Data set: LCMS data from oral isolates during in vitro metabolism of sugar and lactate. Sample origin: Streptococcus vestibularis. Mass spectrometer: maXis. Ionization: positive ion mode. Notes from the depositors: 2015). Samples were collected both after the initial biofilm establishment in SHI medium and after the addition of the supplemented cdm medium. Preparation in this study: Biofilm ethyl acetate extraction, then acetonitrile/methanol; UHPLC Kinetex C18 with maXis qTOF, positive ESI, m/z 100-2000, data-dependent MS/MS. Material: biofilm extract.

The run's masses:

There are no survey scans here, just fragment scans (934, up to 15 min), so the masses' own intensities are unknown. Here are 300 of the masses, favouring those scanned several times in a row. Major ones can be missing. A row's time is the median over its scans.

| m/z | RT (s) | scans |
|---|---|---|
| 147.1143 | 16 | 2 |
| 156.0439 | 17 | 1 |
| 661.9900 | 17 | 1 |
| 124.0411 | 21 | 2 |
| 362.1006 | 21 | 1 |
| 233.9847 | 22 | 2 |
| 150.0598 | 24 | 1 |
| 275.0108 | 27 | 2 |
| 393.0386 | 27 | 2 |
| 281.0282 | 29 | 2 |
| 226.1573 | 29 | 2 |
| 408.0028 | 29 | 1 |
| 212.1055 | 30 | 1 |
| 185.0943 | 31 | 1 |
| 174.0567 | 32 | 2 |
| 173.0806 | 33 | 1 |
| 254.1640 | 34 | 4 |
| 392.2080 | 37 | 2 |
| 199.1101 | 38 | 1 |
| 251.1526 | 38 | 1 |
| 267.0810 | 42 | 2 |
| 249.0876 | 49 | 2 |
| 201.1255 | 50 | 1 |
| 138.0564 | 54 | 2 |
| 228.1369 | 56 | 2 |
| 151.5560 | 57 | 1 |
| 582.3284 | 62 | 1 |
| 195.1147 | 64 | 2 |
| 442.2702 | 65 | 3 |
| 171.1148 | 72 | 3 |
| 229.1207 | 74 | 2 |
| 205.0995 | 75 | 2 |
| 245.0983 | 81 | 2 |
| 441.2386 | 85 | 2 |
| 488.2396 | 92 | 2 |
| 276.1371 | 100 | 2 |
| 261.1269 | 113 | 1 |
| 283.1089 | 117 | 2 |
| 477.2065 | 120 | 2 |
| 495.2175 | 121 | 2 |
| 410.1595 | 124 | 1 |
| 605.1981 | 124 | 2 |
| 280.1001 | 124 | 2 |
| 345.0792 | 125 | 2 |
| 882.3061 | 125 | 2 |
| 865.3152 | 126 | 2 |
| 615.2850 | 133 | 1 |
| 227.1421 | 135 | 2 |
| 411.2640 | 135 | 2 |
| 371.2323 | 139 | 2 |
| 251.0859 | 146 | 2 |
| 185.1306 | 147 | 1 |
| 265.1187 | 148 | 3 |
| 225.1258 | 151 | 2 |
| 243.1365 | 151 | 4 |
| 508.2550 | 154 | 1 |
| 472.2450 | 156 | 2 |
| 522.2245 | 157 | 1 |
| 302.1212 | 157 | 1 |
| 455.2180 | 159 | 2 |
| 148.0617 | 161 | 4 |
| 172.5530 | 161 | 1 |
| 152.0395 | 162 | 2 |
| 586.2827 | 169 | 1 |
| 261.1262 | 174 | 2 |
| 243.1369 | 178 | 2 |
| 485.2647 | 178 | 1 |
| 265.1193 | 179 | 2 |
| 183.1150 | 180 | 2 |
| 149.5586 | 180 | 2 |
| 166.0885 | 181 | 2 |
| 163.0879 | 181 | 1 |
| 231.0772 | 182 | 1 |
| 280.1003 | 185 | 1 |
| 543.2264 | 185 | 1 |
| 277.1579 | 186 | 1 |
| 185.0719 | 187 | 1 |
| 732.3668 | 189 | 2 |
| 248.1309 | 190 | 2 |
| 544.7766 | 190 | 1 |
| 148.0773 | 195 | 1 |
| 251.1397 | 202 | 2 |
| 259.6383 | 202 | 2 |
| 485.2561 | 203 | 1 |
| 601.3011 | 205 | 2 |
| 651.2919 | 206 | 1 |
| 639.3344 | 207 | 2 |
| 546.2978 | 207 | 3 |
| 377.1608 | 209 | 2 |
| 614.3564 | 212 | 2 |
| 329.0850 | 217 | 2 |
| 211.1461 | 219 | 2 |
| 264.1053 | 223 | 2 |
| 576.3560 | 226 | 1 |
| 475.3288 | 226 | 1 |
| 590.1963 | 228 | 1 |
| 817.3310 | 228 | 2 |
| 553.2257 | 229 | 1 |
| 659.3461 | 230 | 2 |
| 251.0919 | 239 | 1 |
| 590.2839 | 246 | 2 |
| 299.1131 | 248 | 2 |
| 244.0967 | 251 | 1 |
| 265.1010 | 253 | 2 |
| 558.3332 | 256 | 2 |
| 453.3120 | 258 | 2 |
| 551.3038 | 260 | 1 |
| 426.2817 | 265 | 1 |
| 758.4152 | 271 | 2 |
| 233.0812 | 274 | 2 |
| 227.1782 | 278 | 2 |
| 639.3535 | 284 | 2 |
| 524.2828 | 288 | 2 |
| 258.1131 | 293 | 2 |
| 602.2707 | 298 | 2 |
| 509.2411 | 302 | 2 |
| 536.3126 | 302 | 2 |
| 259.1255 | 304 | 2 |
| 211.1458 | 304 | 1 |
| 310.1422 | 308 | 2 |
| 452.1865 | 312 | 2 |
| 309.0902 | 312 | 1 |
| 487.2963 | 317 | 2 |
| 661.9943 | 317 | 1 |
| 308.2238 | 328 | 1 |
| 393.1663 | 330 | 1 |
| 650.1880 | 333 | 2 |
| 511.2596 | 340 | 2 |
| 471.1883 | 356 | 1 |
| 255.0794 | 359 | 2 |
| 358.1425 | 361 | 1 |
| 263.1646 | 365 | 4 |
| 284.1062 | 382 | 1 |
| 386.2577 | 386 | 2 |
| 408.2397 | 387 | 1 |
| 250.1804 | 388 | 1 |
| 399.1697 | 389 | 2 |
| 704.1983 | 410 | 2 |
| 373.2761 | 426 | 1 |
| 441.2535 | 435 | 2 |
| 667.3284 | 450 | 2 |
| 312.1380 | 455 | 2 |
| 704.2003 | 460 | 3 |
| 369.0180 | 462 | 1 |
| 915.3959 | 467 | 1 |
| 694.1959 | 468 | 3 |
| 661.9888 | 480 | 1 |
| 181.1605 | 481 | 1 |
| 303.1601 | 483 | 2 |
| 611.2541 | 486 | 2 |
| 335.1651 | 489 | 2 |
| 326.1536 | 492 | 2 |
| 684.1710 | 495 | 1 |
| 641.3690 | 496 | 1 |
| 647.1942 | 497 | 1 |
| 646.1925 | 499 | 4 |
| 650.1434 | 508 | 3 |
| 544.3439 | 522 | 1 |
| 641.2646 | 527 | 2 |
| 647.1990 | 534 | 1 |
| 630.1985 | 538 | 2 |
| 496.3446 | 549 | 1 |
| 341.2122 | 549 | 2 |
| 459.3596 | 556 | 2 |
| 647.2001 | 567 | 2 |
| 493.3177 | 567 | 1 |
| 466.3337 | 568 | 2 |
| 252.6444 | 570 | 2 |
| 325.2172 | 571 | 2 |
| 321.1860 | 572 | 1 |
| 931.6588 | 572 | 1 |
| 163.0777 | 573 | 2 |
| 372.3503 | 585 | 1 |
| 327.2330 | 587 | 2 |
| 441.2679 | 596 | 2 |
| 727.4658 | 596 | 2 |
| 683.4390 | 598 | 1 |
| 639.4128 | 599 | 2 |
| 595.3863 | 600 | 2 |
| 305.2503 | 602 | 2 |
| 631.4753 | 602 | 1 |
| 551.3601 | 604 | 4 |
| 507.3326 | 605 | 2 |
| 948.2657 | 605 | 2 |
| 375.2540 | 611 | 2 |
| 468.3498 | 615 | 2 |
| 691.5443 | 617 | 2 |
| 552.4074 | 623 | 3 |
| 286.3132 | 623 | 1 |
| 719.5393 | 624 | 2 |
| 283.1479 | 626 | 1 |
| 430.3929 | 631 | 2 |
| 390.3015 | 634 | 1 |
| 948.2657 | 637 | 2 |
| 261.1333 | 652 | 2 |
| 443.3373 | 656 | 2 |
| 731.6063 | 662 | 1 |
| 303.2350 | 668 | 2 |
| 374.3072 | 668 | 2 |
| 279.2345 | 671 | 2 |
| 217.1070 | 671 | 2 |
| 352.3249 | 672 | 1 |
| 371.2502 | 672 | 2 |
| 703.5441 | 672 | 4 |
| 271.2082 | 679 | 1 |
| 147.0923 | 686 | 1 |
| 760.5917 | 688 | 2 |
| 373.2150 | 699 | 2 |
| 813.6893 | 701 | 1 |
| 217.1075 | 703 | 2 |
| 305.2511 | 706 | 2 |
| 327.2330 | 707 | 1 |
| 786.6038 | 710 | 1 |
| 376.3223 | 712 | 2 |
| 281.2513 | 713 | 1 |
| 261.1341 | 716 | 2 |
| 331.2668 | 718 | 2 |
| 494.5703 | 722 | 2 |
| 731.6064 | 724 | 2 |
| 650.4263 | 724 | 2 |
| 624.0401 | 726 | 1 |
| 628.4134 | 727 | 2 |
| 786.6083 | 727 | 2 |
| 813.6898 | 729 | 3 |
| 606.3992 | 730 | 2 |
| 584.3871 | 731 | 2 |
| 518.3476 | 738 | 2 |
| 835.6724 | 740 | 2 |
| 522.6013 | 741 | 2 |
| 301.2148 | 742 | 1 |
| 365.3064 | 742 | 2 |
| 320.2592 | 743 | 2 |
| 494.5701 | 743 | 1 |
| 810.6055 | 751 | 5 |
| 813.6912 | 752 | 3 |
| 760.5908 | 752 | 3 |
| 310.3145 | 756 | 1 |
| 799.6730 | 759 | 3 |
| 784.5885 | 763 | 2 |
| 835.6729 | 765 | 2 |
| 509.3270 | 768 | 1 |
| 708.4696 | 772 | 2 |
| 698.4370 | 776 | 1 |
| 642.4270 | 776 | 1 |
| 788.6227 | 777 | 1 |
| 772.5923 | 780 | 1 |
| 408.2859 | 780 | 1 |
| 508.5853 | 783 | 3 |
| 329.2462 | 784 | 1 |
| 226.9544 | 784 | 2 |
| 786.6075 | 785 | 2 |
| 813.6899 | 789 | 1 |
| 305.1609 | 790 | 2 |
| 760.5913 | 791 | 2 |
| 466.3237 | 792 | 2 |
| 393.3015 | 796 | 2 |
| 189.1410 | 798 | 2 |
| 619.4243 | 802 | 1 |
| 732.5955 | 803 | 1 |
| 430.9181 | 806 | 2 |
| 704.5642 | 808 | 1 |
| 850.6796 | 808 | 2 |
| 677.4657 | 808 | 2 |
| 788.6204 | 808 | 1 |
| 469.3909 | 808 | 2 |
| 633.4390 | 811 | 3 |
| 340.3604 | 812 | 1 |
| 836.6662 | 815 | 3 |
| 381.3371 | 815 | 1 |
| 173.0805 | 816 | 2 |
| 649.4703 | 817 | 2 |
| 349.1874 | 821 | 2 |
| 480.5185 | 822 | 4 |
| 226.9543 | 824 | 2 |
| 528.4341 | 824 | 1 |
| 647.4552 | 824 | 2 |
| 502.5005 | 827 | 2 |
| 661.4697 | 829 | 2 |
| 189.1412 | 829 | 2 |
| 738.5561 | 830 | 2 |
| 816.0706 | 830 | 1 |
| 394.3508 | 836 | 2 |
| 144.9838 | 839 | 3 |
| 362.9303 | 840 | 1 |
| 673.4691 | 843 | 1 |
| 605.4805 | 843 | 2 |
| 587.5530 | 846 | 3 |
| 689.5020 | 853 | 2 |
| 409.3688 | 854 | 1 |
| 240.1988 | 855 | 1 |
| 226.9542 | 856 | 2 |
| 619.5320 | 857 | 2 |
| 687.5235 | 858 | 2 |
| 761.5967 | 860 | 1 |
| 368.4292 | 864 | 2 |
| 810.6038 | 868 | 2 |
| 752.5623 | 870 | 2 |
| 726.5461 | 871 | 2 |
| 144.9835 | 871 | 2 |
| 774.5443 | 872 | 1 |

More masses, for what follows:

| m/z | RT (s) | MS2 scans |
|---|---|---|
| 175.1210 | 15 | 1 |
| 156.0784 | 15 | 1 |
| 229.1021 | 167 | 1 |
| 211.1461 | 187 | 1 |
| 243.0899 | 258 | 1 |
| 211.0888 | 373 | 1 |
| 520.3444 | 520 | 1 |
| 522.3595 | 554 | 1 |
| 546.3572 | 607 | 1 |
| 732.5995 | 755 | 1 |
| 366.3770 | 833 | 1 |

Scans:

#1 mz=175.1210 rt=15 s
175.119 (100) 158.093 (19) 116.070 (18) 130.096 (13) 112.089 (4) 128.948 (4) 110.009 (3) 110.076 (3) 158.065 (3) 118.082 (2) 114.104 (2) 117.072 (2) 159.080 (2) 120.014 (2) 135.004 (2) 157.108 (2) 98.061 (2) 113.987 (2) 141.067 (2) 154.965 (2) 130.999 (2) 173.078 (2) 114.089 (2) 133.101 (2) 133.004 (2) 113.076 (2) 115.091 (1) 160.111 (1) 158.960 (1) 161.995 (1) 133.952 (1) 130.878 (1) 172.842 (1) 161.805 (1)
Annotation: Likely Arginine, NC(N)=NCCCC(N)C(=O)O (C6H14N4O2, [M+H]+). Likely class: Carboxylic acids and derivatives. A better scan would help confirm this.
Candidates for C6H14N4O2 [M+H]+, with the chance of each: Arginine, NC(N)=NCCCC(N)C(=O)O 77% | something else 23%
Annotated peaks: 98.061: C5H8NO+ loss of CH7N3O | 114.104: C5H12N3+ loss of CH3NO2 | 116.070: C5H10NO2+ (piece *CCCC(N)C(=O)O) | 130.096: C5H12N3O+ loss of CH3NO | 157.108: C6H13N4O+ loss of H2O | 158.093: C6H12N3O2+ loss of NH3 | 175.119: precursor

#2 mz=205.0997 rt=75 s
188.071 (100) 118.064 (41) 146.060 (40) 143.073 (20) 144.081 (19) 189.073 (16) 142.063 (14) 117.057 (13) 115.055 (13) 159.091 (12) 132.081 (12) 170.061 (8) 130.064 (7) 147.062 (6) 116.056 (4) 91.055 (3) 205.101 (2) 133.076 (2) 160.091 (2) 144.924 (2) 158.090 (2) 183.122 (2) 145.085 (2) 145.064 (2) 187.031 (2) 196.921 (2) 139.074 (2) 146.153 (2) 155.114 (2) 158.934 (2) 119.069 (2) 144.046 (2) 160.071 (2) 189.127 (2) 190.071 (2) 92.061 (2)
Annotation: Likely Tryptophan, NC(Cc1c[nH]c2ccccc12)C(=O)O (C11H12N2O2, [M+H]+). A better scan would help confirm this.
Candidates for C11H12N2O2 [M+H]+, with the chance of each: Tryptophan, NC(Cc1c[nH]c2ccccc12)C(=O)O 71% | something else 29%
Annotated peaks: 115.055: C9H7+ loss of C2H6N2O2 | 118.064: C8H8N+ (piece *c1c[nH]c2ccccc12) | 130.064: C9H8N+ indolylmethyl (quinolinium) | 132.081: C9H10N+ (piece *Cc1c[nH]c2ccccc12) | 142.063: C10H8N+ loss of CH5NO2 | 144.081: C10H10N+ loss of CH3NO2 | 146.060: C9H8NO+ loss of C2H5NO | 159.091: C10H11N2+ tryptophan immonium | 170.061: C11H8NO+ loss of H2O + NH3 | 188.071: C11H10NO2+ loss of NH3

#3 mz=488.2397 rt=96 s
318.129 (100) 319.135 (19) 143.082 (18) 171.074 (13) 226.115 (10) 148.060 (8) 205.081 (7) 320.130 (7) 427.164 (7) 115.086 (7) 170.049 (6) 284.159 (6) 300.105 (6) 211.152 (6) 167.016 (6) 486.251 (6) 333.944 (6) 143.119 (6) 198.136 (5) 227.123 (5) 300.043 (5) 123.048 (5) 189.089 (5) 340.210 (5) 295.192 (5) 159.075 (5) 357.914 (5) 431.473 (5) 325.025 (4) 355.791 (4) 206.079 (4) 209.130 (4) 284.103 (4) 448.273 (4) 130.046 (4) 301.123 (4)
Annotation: Tentatively Cc1ncsc1-c1ccc(CNC(=O)C2CC(O)CN2C(=O)C(NC(=O)CN)C(C)(C)C)cc1 or a related isomer (C24H33N5O4S, [M+H]+). A better scan would help confirm this.
Annotated peaks: 115.086: C5H11N2O+ | 123.048: C4H11O2S+ | 143.082: C6H11N2O2+ | 143.119: C7H15N2O+ | 148.060: C5H10NO4+ | 159.075: C6H11N2O3+ | 167.016: C8H7O2S+ | 198.136: C8H16N5O+ | 205.081: C11H13N2S+ | 227.123: C11H19N2OS+ | 284.159: C13H22N3O4+ | 300.043: C14H10N3O3S+ | 427.164: C23H27N2O4S+ loss of CH7N3

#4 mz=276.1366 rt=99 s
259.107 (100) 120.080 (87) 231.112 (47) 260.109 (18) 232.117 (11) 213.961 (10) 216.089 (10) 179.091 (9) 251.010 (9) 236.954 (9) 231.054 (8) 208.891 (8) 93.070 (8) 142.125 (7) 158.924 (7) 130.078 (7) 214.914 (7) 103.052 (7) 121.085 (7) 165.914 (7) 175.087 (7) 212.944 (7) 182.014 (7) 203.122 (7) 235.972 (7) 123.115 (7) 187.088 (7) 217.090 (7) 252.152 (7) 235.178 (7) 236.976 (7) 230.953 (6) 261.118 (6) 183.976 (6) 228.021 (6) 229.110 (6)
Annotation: Tentatively Cyclo(S-Phe-S-Gln), NC(=O)CCC1NC(=O)C(Cc2ccccc2)NC1=O or a related isomer (C14H17N3O3, [M+H]+). Likely class: Carboxylic acids and derivatives. A better scan would help confirm this.
Annotated peaks: 93.070: C7H9+ | 103.052: C8H7+ | 120.080: C8H10N+ | 123.115: C9H15+ | 175.087: C10H11N2O+ | 187.088: C11H11N2O+ loss of C3H7NO2 | 231.112: C13H15N2O2+ loss of CH3NO | 259.107: C14H15N2O3+ loss of NH3

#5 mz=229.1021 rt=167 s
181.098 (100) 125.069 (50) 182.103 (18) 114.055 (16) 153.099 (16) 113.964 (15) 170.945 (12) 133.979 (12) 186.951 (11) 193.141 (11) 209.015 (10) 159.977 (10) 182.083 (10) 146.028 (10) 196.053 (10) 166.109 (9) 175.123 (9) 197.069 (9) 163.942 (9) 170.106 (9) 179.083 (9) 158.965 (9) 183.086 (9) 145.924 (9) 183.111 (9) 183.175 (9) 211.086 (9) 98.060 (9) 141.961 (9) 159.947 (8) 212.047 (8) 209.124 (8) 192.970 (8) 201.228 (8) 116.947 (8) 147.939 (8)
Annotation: Tentatively cyclo(methionylpropyl), CSCCC1NC(=O)C2CCCN2C1=O or a related isomer (C10H16N2O2S, [M+H]+). A better scan would help confirm this.
Annotated peaks: 98.060: C5H8NO+ | 113.964: C3NO2S+ | 114.055: C5H8NO2+ | 125.069: C6H9N2O+ | 146.028: C5H8NO2S+ loss of C5H9N | 181.098: C9H13N2O2+ loss of CH4S | 183.111: C9H15N2O2+ loss of CH2S

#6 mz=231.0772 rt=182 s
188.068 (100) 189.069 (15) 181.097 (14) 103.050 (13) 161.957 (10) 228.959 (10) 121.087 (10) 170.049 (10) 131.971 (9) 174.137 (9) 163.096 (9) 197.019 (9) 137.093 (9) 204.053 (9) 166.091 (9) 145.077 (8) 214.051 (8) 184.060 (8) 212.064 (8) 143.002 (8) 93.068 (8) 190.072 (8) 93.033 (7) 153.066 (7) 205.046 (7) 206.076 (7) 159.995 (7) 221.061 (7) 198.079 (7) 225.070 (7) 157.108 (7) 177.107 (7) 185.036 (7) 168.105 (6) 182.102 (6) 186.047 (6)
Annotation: Tentatively N-carbamoylphenylalanine, NC(=O)NC(Cc1ccccc1)C(=O)O (C10H12N2O3, [M+Na]+). Likely class: Carboxylic acids and derivatives. Another ion of the same compound would help confirm this.
Annotated peaks: 93.033: C6H5O+ | 145.077: C9H9N2+ loss of CH3NaO3 | 188.068: C9H11NNaO2+ loss of HNCO

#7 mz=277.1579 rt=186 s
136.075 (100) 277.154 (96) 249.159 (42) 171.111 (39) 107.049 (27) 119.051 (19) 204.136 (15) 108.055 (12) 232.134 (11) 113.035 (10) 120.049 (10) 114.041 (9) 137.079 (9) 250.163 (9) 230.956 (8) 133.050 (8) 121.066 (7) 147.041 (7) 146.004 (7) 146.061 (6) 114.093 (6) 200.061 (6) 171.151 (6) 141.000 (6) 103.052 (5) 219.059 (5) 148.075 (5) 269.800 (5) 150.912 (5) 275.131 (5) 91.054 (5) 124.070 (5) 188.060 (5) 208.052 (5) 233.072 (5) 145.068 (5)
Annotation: Tentatively Cyclo(Tyr-Leu), CC(C)CC1NC(=O)C(Cc2ccc(O)cc2)NC1=O or a related isomer (C15H20N2O3, [M+H]+). Likely class: Carboxylic acids and derivatives.
Annotated peaks: 91.054: C7H7+ | 103.052: C8H7+ | 107.049: C7H7O+ | 113.035: C4H5N2O2+ | 114.093: C6H12NO+ | 119.051: C8H7O+ | 121.066: C8H9O+ | 136.075: C8H10NO+ | 146.061: C9H8NO+ | 148.075: C9H10NO+ | 171.111: C8H15N2O2+ | 204.136: C13H18NO+ loss of C2H3NO2 | 232.134: C14H18NO2+ loss of CH3NO | 249.159: C14H21N2O2+ loss of CO | 277.154: precursor

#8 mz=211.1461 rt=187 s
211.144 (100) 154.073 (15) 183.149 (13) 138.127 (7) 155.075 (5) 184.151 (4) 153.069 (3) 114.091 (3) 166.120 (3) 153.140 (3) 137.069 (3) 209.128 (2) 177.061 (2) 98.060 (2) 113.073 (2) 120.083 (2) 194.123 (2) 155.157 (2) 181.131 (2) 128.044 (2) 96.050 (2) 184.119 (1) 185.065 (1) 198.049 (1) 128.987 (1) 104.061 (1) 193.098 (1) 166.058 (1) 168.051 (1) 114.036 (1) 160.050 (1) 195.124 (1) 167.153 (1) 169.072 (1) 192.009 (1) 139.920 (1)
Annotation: Tentatively Cyclo(proline-leucine), CC(C)CC1NC(=O)C2CCCN2C1=O or a related isomer (C11H18N2O2, [M+H]+). Likely class: Carboxylic acids and derivatives.
Annotated peaks: 98.060: C5H8NO+ | 114.091: C6H12NO+ loss of C5H7NO | 137.069: C7H9N2O+ loss of C4H10O | 138.127: C9H16N+ loss of C2H3NO2 | 153.140: C9H17N2+ loss of C2H2O2 | 167.153: C10H19N2+ loss of CO2 | 183.149: C10H19N2O+ loss of CO | 211.144: precursor

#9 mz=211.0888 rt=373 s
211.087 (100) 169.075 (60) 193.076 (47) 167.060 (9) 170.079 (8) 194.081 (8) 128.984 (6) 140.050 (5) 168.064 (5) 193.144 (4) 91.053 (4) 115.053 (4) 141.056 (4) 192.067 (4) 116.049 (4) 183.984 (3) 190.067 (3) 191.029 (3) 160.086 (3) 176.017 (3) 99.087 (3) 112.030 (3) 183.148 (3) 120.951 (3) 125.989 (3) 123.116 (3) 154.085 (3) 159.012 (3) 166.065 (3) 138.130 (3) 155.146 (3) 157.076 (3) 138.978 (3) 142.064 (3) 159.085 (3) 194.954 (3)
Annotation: Likely 1-acetyl beta carboline, CC(=O)c1nccc2c1[nH]c1ccccc12 (C13H10N2O, [M+H]+). Likely class: Harmala alkaloids.
Candidates for C13H10N2O [M+H]+, with the chance of each: 1-acetyl beta carboline, CC(=O)c1nccc2c1[nH]c1ccccc12 89% | something else 11%
Annotated peaks: 91.053: C7H7+ | 115.053: C9H7+ loss of C4H4N2O | 116.049: C8H6N+ loss of C5H5NO | 140.050: C10H6N+ loss of C3H5NO | 142.064: C10H8N+ loss of C3H3NO | 157.076: C10H9N2+ loss of C3H2O | 166.065: C12H8N+ loss of CH3NO | 167.060: C11H7N2+ loss of C2H4O | 169.075: C11H9N2+ loss of C2H2O | 193.076: C13H9N2+ loss of H2O | 211.087: precursor

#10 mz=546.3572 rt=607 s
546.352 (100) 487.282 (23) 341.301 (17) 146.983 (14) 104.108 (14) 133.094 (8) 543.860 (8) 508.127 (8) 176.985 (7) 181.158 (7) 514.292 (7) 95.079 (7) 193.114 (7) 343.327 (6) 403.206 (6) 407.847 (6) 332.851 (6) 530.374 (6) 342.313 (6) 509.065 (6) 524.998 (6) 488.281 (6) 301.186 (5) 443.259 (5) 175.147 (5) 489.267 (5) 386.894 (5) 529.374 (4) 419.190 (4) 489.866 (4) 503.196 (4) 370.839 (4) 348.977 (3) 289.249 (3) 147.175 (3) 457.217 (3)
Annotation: Tentatively the lipid LPC 18:0 or its isomer PC O-18:0 (C26H54NO7P, [M+Na]+).

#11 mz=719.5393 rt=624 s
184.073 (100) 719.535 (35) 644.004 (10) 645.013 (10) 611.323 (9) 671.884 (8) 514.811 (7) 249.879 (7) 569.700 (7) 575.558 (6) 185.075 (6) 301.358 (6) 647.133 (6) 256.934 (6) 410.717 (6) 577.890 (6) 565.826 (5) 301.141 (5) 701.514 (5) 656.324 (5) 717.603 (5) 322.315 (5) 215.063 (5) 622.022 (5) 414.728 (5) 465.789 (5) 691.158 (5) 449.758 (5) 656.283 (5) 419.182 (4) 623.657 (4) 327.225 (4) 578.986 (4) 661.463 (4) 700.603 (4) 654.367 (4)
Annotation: Likely the lipid PC 30:2 (C38H72NO8P, [M+NH4]+). A better scan would help confirm this.
Annotated peaks: 701.514: C38H74N2O7P+ loss of H2O | 719.535: precursor

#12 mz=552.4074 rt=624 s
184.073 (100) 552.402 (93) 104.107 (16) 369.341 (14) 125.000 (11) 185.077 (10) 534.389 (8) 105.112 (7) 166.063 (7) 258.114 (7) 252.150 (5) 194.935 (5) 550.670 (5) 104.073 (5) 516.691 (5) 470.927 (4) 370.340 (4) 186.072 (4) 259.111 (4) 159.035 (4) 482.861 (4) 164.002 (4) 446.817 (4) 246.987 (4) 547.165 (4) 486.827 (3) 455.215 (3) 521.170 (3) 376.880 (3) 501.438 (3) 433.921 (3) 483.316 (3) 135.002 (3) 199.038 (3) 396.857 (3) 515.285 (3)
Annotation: LPC 20:0, C28H58NO7P, [M+H]+; lysophosphatidylcholine by its class-specific fragments. The spectrum gives chain length, not branching or attachment site.
Annotated peaks: 104.107: C5H14NO+ | 125.000: C2H6O4P+ | 534.389: C28H57NO6P+ loss of H2O | 552.402: precursor

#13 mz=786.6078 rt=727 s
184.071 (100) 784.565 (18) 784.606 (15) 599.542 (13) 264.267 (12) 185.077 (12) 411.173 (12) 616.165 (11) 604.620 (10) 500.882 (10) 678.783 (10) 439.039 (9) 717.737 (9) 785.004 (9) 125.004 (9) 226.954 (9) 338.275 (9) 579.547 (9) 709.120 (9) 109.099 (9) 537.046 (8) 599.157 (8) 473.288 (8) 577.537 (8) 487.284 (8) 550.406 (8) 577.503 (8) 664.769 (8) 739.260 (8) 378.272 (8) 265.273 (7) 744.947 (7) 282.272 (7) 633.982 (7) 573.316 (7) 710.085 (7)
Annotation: Level 3: PC 36:2 | C44H84NO8P | [M+H]+.
Annotated peaks: 184.071: C5H15NO4P+ | 264.267: C18H34N+ | 378.272: C19H41NO4P+ | 487.284: C25H44O7P+ | 579.547: C41H71O+ | 599.542: C40H71O3+

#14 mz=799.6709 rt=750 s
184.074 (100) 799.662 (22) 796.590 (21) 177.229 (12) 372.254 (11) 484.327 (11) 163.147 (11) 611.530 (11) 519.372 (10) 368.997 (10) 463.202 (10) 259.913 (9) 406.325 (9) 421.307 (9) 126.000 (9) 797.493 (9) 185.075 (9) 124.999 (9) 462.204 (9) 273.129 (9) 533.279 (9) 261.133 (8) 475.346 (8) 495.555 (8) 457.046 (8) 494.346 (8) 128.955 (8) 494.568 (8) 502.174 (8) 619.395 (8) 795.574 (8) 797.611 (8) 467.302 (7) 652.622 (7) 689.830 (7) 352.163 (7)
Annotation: Lipid: SM 41:2;O2 (C46H91N2O6P, [M+H]+).
Annotated peaks: 163.147: C12H19+ | 494.568: C34H72N+ | 495.555: C33H71N2+ | 799.662: precursor

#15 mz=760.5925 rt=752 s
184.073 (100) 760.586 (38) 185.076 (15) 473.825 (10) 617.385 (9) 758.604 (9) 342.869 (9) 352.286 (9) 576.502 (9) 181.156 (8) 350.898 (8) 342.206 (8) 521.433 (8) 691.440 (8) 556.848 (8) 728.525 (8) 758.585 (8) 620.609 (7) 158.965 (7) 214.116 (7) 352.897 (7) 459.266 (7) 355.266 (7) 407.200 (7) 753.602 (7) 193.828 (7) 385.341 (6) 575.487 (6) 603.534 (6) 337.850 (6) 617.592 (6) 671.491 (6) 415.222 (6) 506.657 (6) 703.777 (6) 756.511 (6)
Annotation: Lipid: PC 34:1 (C42H82NO8P, [M+H]+). Sum composition; the individual chains are not resolved.
Annotated peaks: 184.073: C5H15NO4P+ | 352.286: C21H38NO3+ | 355.266: C24H35O2+ | 385.341: C27H45O+ | 521.433: C29H62O5P+ | 603.534: C39H71O4+ | 760.586: precursor

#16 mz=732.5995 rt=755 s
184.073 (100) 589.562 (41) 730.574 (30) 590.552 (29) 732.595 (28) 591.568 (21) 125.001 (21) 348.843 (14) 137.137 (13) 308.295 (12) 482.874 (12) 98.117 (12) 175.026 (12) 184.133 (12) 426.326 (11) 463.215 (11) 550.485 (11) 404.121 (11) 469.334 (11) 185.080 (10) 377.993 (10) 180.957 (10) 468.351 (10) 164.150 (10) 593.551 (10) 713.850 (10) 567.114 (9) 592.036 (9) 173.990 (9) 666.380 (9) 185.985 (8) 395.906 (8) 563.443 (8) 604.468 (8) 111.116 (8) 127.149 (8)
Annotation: Tentatively the lipid PC O-33:1 (C41H82NO7P, [M+H]+). A better scan would help confirm this.
Annotated peaks: 111.116: C8H15+ | 125.001: C2H6O4P+ | 127.149: C9H19+ | 184.133: C10H18NO2+ | 185.080: C9H13O4+ | 308.295: C20H38NO+ | 550.485: C34H64NO4+ | 563.443: C31H64O6P+ | 589.562: C36H78O3P+ | 590.552: C38H72NO3+ | 591.568: C39H75O3+ | 593.551: C38H73O4+ | 604.468: C33H67NO6P+ | 732.595: precursor

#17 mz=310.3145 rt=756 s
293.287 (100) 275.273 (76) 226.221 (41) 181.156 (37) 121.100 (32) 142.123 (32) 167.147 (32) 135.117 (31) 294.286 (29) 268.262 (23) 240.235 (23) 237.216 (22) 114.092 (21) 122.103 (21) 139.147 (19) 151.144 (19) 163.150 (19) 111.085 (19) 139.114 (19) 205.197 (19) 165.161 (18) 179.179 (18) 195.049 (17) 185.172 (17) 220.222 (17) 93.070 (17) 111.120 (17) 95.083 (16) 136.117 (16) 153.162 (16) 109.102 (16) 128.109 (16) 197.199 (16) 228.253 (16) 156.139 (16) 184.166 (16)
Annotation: Tentatively the lipid FA 20:1 amide (C20H39NO, [M+H]+).

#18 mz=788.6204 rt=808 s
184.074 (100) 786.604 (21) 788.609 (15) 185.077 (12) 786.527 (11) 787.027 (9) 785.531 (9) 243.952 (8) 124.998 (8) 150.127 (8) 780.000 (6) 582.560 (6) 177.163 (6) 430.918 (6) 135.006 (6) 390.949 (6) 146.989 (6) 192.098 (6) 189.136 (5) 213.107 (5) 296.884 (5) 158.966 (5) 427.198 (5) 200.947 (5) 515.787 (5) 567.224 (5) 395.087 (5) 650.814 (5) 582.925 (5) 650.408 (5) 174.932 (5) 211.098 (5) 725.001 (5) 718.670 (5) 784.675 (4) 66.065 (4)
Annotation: phosphatidylcholine; PC 36:1; C44H86NO8P; [M+H]+. Sum composition; the individual chains are not resolved.
Annotated peaks: 124.998: C2H6O4P+ | 150.127: C10H16N+ | 177.163: C13H21+ | 788.609: precursor

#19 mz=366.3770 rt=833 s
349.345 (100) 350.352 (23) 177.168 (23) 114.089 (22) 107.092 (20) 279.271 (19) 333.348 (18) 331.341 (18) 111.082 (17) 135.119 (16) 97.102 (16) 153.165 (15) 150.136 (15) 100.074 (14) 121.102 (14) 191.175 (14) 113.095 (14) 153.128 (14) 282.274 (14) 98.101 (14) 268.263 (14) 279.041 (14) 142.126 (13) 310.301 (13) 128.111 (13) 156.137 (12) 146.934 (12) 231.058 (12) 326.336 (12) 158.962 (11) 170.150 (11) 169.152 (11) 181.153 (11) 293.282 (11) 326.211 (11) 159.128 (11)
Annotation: Tentatively the lipid FA 24:1 amide (C24H47NO, [M+H]+).

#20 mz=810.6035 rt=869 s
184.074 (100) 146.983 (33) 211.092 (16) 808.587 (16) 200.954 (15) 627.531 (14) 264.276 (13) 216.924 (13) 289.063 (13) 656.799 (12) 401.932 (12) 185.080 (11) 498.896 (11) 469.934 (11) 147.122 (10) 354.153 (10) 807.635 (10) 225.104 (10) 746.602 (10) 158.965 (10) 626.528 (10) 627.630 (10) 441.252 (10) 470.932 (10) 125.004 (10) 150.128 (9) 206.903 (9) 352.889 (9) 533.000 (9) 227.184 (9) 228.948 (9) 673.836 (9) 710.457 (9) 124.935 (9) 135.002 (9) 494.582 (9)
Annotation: Likely the lipid PC 38:4 (C46H84NO8P, [M+H]+).

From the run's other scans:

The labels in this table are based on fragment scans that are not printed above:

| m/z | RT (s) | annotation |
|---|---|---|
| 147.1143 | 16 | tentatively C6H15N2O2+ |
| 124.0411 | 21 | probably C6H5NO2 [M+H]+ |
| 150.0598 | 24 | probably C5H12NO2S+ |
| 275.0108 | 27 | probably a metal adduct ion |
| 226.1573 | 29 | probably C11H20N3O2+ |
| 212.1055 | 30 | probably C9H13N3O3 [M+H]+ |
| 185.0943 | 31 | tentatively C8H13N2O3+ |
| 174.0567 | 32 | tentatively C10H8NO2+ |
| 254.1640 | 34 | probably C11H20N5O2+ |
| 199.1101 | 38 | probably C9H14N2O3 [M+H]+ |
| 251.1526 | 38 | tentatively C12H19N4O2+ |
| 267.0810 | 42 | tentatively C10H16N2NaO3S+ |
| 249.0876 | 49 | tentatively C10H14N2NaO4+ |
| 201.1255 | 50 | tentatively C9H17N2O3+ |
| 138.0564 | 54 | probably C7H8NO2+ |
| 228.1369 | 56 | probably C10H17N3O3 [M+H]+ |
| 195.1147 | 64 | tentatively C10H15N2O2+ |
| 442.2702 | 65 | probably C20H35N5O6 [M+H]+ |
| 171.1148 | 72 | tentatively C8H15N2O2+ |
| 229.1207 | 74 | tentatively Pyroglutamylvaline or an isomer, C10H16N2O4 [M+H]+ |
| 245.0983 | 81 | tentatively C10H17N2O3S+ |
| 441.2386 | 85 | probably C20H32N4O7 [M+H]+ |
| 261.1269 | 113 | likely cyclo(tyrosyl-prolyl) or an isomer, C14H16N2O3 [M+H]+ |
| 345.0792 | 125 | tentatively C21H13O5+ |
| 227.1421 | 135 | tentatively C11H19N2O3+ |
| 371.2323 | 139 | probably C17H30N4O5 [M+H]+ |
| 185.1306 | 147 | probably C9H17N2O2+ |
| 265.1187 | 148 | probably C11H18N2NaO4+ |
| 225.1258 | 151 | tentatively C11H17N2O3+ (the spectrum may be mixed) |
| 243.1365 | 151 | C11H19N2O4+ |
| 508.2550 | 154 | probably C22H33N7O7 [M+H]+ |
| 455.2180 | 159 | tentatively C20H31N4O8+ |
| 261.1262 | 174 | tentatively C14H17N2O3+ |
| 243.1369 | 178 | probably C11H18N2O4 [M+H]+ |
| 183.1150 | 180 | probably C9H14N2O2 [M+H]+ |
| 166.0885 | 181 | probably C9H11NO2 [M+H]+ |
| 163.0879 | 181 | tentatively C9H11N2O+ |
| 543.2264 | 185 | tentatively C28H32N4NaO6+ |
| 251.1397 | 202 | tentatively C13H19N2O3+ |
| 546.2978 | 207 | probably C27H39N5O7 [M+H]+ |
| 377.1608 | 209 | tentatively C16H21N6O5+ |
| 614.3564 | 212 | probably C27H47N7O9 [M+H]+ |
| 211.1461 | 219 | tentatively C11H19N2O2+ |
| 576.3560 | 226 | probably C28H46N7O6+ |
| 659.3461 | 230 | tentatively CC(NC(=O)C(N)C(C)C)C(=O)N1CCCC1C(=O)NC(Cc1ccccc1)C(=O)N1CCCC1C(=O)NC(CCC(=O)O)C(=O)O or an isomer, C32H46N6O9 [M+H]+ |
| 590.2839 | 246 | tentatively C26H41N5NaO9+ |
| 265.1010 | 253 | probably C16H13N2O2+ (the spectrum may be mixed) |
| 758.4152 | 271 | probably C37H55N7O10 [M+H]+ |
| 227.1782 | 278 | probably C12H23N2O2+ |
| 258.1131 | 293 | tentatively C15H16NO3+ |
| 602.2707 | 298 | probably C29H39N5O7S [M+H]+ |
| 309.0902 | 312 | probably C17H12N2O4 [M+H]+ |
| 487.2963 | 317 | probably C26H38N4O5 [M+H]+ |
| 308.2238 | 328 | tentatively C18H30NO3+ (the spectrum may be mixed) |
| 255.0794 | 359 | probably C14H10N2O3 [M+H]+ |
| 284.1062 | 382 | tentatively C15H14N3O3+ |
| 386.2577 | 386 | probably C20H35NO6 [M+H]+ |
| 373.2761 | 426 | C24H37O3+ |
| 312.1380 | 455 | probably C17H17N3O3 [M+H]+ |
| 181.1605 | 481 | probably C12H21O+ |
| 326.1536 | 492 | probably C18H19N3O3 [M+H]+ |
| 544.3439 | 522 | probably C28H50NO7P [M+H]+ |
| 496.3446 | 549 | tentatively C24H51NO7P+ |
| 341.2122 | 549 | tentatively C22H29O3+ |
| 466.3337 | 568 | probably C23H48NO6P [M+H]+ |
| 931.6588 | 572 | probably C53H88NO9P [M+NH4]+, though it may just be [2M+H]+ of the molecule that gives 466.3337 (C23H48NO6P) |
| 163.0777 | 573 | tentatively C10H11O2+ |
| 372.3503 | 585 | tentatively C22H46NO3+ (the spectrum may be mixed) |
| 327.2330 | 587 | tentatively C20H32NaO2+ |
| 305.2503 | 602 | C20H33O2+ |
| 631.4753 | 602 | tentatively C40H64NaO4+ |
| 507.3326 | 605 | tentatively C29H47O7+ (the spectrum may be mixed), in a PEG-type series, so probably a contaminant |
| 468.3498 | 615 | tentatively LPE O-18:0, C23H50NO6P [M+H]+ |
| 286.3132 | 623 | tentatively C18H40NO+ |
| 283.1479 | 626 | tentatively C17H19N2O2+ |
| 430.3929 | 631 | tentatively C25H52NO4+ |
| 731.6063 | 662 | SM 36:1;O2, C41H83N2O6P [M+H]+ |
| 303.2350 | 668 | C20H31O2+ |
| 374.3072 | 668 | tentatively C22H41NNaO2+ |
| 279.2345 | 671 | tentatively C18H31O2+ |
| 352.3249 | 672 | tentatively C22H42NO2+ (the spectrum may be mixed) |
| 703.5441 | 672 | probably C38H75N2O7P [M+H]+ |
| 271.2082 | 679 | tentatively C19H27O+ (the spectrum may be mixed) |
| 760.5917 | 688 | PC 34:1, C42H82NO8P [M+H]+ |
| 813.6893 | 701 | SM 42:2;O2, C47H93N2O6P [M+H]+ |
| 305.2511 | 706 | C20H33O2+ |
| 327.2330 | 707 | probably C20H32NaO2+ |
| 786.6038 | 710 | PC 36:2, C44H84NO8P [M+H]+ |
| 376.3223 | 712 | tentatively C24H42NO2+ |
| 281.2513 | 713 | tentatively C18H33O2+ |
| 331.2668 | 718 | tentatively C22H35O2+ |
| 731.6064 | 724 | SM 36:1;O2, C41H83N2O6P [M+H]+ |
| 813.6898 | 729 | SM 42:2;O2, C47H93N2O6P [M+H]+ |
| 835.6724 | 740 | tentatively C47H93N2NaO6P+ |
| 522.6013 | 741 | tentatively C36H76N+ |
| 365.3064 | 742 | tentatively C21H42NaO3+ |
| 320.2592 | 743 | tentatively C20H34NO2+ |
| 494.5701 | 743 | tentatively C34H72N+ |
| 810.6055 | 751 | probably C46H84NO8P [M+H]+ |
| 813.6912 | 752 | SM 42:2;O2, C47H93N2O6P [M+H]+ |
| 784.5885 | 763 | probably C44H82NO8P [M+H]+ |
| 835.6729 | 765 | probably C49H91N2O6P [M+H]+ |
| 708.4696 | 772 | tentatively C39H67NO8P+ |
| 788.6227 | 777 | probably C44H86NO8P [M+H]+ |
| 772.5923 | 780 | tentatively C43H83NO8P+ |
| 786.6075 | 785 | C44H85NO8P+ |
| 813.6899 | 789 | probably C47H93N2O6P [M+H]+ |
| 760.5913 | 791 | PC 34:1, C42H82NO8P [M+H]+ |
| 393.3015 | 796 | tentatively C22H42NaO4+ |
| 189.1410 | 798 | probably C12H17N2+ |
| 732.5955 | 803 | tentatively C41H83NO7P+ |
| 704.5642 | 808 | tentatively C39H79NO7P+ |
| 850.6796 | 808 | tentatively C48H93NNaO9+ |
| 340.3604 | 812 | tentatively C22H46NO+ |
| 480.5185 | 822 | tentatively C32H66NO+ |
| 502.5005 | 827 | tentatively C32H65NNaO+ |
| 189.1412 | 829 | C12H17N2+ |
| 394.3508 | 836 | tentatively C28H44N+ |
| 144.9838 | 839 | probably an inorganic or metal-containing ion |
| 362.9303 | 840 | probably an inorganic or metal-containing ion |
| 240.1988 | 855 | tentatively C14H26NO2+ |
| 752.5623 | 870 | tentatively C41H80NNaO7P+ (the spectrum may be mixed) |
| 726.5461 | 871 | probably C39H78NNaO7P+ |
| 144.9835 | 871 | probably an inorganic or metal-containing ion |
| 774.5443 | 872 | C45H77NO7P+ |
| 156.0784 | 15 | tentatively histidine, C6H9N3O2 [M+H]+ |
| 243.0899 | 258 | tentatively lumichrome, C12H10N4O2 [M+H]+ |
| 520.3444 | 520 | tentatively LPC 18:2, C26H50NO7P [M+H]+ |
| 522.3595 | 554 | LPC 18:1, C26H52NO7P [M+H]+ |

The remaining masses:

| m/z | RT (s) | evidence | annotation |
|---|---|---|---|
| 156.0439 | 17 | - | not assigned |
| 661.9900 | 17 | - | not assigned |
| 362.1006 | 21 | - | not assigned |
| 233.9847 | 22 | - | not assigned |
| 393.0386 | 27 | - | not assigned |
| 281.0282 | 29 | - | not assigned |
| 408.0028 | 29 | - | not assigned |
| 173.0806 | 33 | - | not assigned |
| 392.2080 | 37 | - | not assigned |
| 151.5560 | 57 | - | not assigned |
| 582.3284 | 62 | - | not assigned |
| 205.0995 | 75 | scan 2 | likely Tryptophan, C11H12N2O2 [M+H]+ |
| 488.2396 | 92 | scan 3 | tentatively Cc1ncsc1-c1ccc(CNC(=O)C2CC(O)CN2C(=O)C(NC(=O)CN)C(C)(C)C)cc1 or an isomer, C24H33N5O4S [M+H]+ |
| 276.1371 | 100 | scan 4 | tentatively Cyclo(S-Phe-S-Gln) or an isomer, C14H17N3O3 [M+H]+ |
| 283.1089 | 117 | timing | probably [M+Na]+ of the molecule that gives 261.1269 (likely cyclo(tyrosyl-prolyl) or an isomer) |
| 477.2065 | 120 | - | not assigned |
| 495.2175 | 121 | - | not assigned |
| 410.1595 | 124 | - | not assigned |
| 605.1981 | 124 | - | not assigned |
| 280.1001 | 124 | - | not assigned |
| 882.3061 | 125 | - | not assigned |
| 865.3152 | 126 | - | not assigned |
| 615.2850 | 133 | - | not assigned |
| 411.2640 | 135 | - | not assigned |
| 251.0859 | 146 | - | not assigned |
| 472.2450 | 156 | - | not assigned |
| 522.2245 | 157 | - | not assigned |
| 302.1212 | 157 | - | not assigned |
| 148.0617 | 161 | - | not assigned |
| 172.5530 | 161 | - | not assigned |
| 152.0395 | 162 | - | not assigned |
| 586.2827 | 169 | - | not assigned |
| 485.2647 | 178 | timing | probably [2M+H]+ of the molecule that gives 243.1369 (C11H18N2O4) |
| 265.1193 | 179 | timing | probably [M+Na]+ of the molecule that gives 243.1369 (C11H18N2O4) |
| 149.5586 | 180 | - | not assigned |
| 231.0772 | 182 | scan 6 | tentatively N-carbamoylphenylalanine, C10H12N2O3 [M+Na]+ |
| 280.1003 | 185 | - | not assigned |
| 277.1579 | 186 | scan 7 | tentatively Cyclo(Tyr-Leu) or an isomer, C15H20N2O3 [M+H]+ |
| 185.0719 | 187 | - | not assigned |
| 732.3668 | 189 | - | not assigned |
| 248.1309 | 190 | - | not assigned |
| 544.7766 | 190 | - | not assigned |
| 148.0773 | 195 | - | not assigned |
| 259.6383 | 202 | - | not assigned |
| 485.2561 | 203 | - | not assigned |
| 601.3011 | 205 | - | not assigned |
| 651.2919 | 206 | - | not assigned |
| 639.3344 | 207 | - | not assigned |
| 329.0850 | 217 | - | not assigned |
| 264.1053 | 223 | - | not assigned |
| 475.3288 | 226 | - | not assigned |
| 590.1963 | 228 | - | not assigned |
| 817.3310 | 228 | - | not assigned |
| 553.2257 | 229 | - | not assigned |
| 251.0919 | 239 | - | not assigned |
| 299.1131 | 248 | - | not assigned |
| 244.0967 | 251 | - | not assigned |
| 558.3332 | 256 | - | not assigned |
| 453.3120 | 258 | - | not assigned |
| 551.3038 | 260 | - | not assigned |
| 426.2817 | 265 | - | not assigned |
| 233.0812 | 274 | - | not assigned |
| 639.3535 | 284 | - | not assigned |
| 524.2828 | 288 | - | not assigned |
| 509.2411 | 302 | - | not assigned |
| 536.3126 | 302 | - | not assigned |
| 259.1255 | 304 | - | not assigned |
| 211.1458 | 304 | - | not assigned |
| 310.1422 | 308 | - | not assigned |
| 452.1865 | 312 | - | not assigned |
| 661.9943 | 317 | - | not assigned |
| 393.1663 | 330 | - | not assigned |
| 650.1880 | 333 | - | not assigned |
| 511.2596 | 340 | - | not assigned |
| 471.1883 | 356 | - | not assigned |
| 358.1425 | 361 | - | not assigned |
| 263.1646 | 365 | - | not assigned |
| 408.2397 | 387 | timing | probably [M+Na]+ of the molecule that gives 386.2577 (C20H35NO6) |
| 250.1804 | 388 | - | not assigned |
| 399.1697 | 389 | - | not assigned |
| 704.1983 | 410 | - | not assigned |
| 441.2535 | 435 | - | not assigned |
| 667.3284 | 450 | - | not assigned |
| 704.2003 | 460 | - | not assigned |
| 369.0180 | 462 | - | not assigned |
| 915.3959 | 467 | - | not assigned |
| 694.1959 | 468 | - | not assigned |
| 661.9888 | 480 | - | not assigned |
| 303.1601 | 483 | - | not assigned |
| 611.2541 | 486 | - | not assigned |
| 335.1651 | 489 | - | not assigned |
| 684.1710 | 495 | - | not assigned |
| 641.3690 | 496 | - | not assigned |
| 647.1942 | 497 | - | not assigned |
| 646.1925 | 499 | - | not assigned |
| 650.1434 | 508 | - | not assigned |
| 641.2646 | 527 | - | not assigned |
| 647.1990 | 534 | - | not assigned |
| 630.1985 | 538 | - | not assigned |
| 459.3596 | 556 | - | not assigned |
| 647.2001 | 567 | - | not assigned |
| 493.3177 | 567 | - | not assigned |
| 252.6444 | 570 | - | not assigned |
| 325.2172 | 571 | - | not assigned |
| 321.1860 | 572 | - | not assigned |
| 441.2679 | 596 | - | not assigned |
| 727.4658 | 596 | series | likely an ethoxylated polymer, one of a series with steps of C2H4O |
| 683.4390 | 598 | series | likely an ethoxylated polymer, one of a series with steps of C2H4O |
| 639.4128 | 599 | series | likely an ethoxylated polymer, one of a series with steps of C2H4O |
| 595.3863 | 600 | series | likely an ethoxylated polymer, one of a series with steps of C2H4O |
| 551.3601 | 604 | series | likely an ethoxylated polymer, one of a series with steps of C2H4O |
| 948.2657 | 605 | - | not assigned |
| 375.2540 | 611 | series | likely an ethoxylated polymer, one of a series with steps of C2H4O |
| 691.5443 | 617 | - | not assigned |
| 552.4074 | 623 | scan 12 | LPC 20:0, C28H58NO7P [M+H]+ |
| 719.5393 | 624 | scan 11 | likely PC 30:2, C38H72NO8P [M+NH4]+ |
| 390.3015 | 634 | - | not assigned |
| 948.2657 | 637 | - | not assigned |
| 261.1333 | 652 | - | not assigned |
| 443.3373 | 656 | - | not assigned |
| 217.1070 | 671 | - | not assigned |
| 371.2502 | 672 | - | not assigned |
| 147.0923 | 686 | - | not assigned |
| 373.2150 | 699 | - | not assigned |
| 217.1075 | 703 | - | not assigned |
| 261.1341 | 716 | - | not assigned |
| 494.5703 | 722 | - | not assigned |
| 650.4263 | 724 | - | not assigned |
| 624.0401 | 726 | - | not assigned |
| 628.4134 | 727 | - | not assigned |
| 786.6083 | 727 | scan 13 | PC 36:2, C44H84NO8P [M+H]+ |
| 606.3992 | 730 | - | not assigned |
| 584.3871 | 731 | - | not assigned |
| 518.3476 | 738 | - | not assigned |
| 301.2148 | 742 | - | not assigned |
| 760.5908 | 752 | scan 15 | PC 34:1, C42H82NO8P [M+H]+ |
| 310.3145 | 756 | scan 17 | tentatively FA 20:1 amide, C20H39NO [M+H]+ |
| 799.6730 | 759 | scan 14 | SM 41:2;O2, C46H91N2O6P [M+H]+ |
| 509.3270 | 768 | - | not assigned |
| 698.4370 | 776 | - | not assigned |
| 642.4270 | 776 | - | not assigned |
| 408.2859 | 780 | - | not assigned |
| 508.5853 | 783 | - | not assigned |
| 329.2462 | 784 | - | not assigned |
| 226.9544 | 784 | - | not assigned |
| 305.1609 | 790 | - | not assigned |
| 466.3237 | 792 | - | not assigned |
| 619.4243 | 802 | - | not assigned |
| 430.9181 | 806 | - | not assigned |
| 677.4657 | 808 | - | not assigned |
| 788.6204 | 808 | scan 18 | PC 36:1, C44H86NO8P [M+H]+ |
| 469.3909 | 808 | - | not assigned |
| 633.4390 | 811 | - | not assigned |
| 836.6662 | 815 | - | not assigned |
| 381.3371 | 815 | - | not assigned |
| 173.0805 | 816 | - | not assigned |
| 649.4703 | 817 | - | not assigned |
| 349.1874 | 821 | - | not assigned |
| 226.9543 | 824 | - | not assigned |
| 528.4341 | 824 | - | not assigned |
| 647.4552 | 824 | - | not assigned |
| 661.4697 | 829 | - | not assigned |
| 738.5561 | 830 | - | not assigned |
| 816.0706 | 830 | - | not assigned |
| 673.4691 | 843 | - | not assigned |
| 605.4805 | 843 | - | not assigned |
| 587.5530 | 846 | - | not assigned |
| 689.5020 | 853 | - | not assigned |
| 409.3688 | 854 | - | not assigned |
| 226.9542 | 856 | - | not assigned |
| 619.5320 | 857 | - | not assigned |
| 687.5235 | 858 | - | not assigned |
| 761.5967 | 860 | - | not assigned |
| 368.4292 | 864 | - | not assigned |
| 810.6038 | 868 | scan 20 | likely PC 38:4, C46H84NO8P [M+H]+ |
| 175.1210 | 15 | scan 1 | likely Arginine, C6H14N4O2 [M+H]+ |
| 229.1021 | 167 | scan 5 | tentatively cyclo(methionylpropyl) or an isomer, C10H16N2O2S [M+H]+ |
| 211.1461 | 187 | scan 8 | tentatively Cyclo(proline-leucine) or an isomer, C11H18N2O2 [M+H]+ |
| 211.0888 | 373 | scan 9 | likely 1-acetyl beta carboline, C13H10N2O [M+H]+ |
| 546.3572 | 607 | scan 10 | tentatively LPC 18:0 or its isomer PC O-18:0, C26H54NO7P [M+Na]+ |
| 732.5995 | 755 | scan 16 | tentatively PC O-33:1, C41H82NO7P [M+H]+ |
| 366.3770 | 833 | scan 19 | tentatively FA 24:1 amide, C24H47NO [M+H]+, usually a lab contaminant |

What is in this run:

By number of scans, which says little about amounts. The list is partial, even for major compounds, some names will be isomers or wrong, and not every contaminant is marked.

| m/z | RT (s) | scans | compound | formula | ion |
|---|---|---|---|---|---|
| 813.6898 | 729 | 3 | SM 42:2;O2 | C47H93N2O6P | [M+H]+ |
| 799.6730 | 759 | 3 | SM 41:2;O2 | C46H91N2O6P | [M+H]+ |
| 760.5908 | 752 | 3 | PC 34:1 | C42H82NO8P | [M+H]+ |
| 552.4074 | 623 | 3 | LPC 20:0 | C28H58NO7P | [M+H]+ |
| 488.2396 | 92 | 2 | tentatively Cc1ncsc1-c1ccc(CNC(=O)C2CC(O)CN2C(=O)C(NC(=O)CN)C(C)(C)C)cc1 or an isomer | C24H33N5O4S | [M+H]+ |
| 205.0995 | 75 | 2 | likely Tryptophan | C11H12N2O2 | [M+H]+ |
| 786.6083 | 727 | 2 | PC 36:2 | C44H84NO8P | [M+H]+ |
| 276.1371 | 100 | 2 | tentatively Cyclo(S-Phe-S-Gln) or an isomer | C14H17N3O3 | [M+H]+ |
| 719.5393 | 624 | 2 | likely PC 30:2 | C38H72NO8P | [M+NH4]+ |
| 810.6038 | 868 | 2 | likely PC 38:4 | C46H84NO8P | [M+H]+ |
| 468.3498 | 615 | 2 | tentatively LPE O-18:0 | C23H50NO6P | [M+H]+ |
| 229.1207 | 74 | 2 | tentatively Pyroglutamylvaline or an isomer | C10H16N2O4 | [M+H]+ |
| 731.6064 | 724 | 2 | SM 36:1;O2 | C41H83N2O6P | [M+H]+ |
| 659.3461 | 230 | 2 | tentatively CC(NC(=O)C(N)C(C)C)C(=O)N1CCCC1C(=O)NC(Cc1ccccc1)C(=O)N1CCCC1C(=O)NC(CCC(=O)O)C(=O)O or an isomer | C32H46N6O9 | [M+H]+ |
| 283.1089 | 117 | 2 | likely cyclo(tyrosyl-prolyl) or an isomer | C14H16N2O3 | probably [M+Na]+ |
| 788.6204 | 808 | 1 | PC 36:1 | C44H86NO8P | [M+H]+ |
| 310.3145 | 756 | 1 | tentatively FA 20:1 amide | C20H39NO | [M+H]+ |
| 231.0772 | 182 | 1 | tentatively N-carbamoylphenylalanine | C10H12N2O3 | [M+Na]+ |
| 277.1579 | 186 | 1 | tentatively Cyclo(Tyr-Leu) or an isomer | C15H20N2O3 | [M+H]+ |
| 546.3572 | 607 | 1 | tentatively LPC 18:0 or its isomer PC O-18:0 | C26H54NO7P | [M+Na]+ |
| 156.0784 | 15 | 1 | tentatively histidine | C6H9N3O2 | [M+H]+ |
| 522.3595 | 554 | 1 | LPC 18:1 | C26H52NO7P | [M+H]+ |
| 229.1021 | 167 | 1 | tentatively cyclo(methionylpropyl) or an isomer | C10H16N2O2S | [M+H]+ |
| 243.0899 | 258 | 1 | tentatively lumichrome | C12H10N4O2 | [M+H]+ |
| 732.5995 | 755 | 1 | tentatively PC O-33:1 | C41H82NO7P | [M+H]+ |
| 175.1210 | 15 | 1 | likely Arginine | C6H14N4O2 | [M+H]+ |
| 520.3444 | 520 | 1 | tentatively LPC 18:2 | C26H50NO7P | [M+H]+ |
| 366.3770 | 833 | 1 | tentatively FA 24:1 amide, usually a lab contaminant | C24H47NO | [M+H]+ |
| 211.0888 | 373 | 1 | likely 1-acetyl beta carboline | C13H10N2O | [M+H]+ |
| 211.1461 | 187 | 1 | tentatively Cyclo(proline-leucine) or an isomer | C11H18N2O2 | [M+H]+ |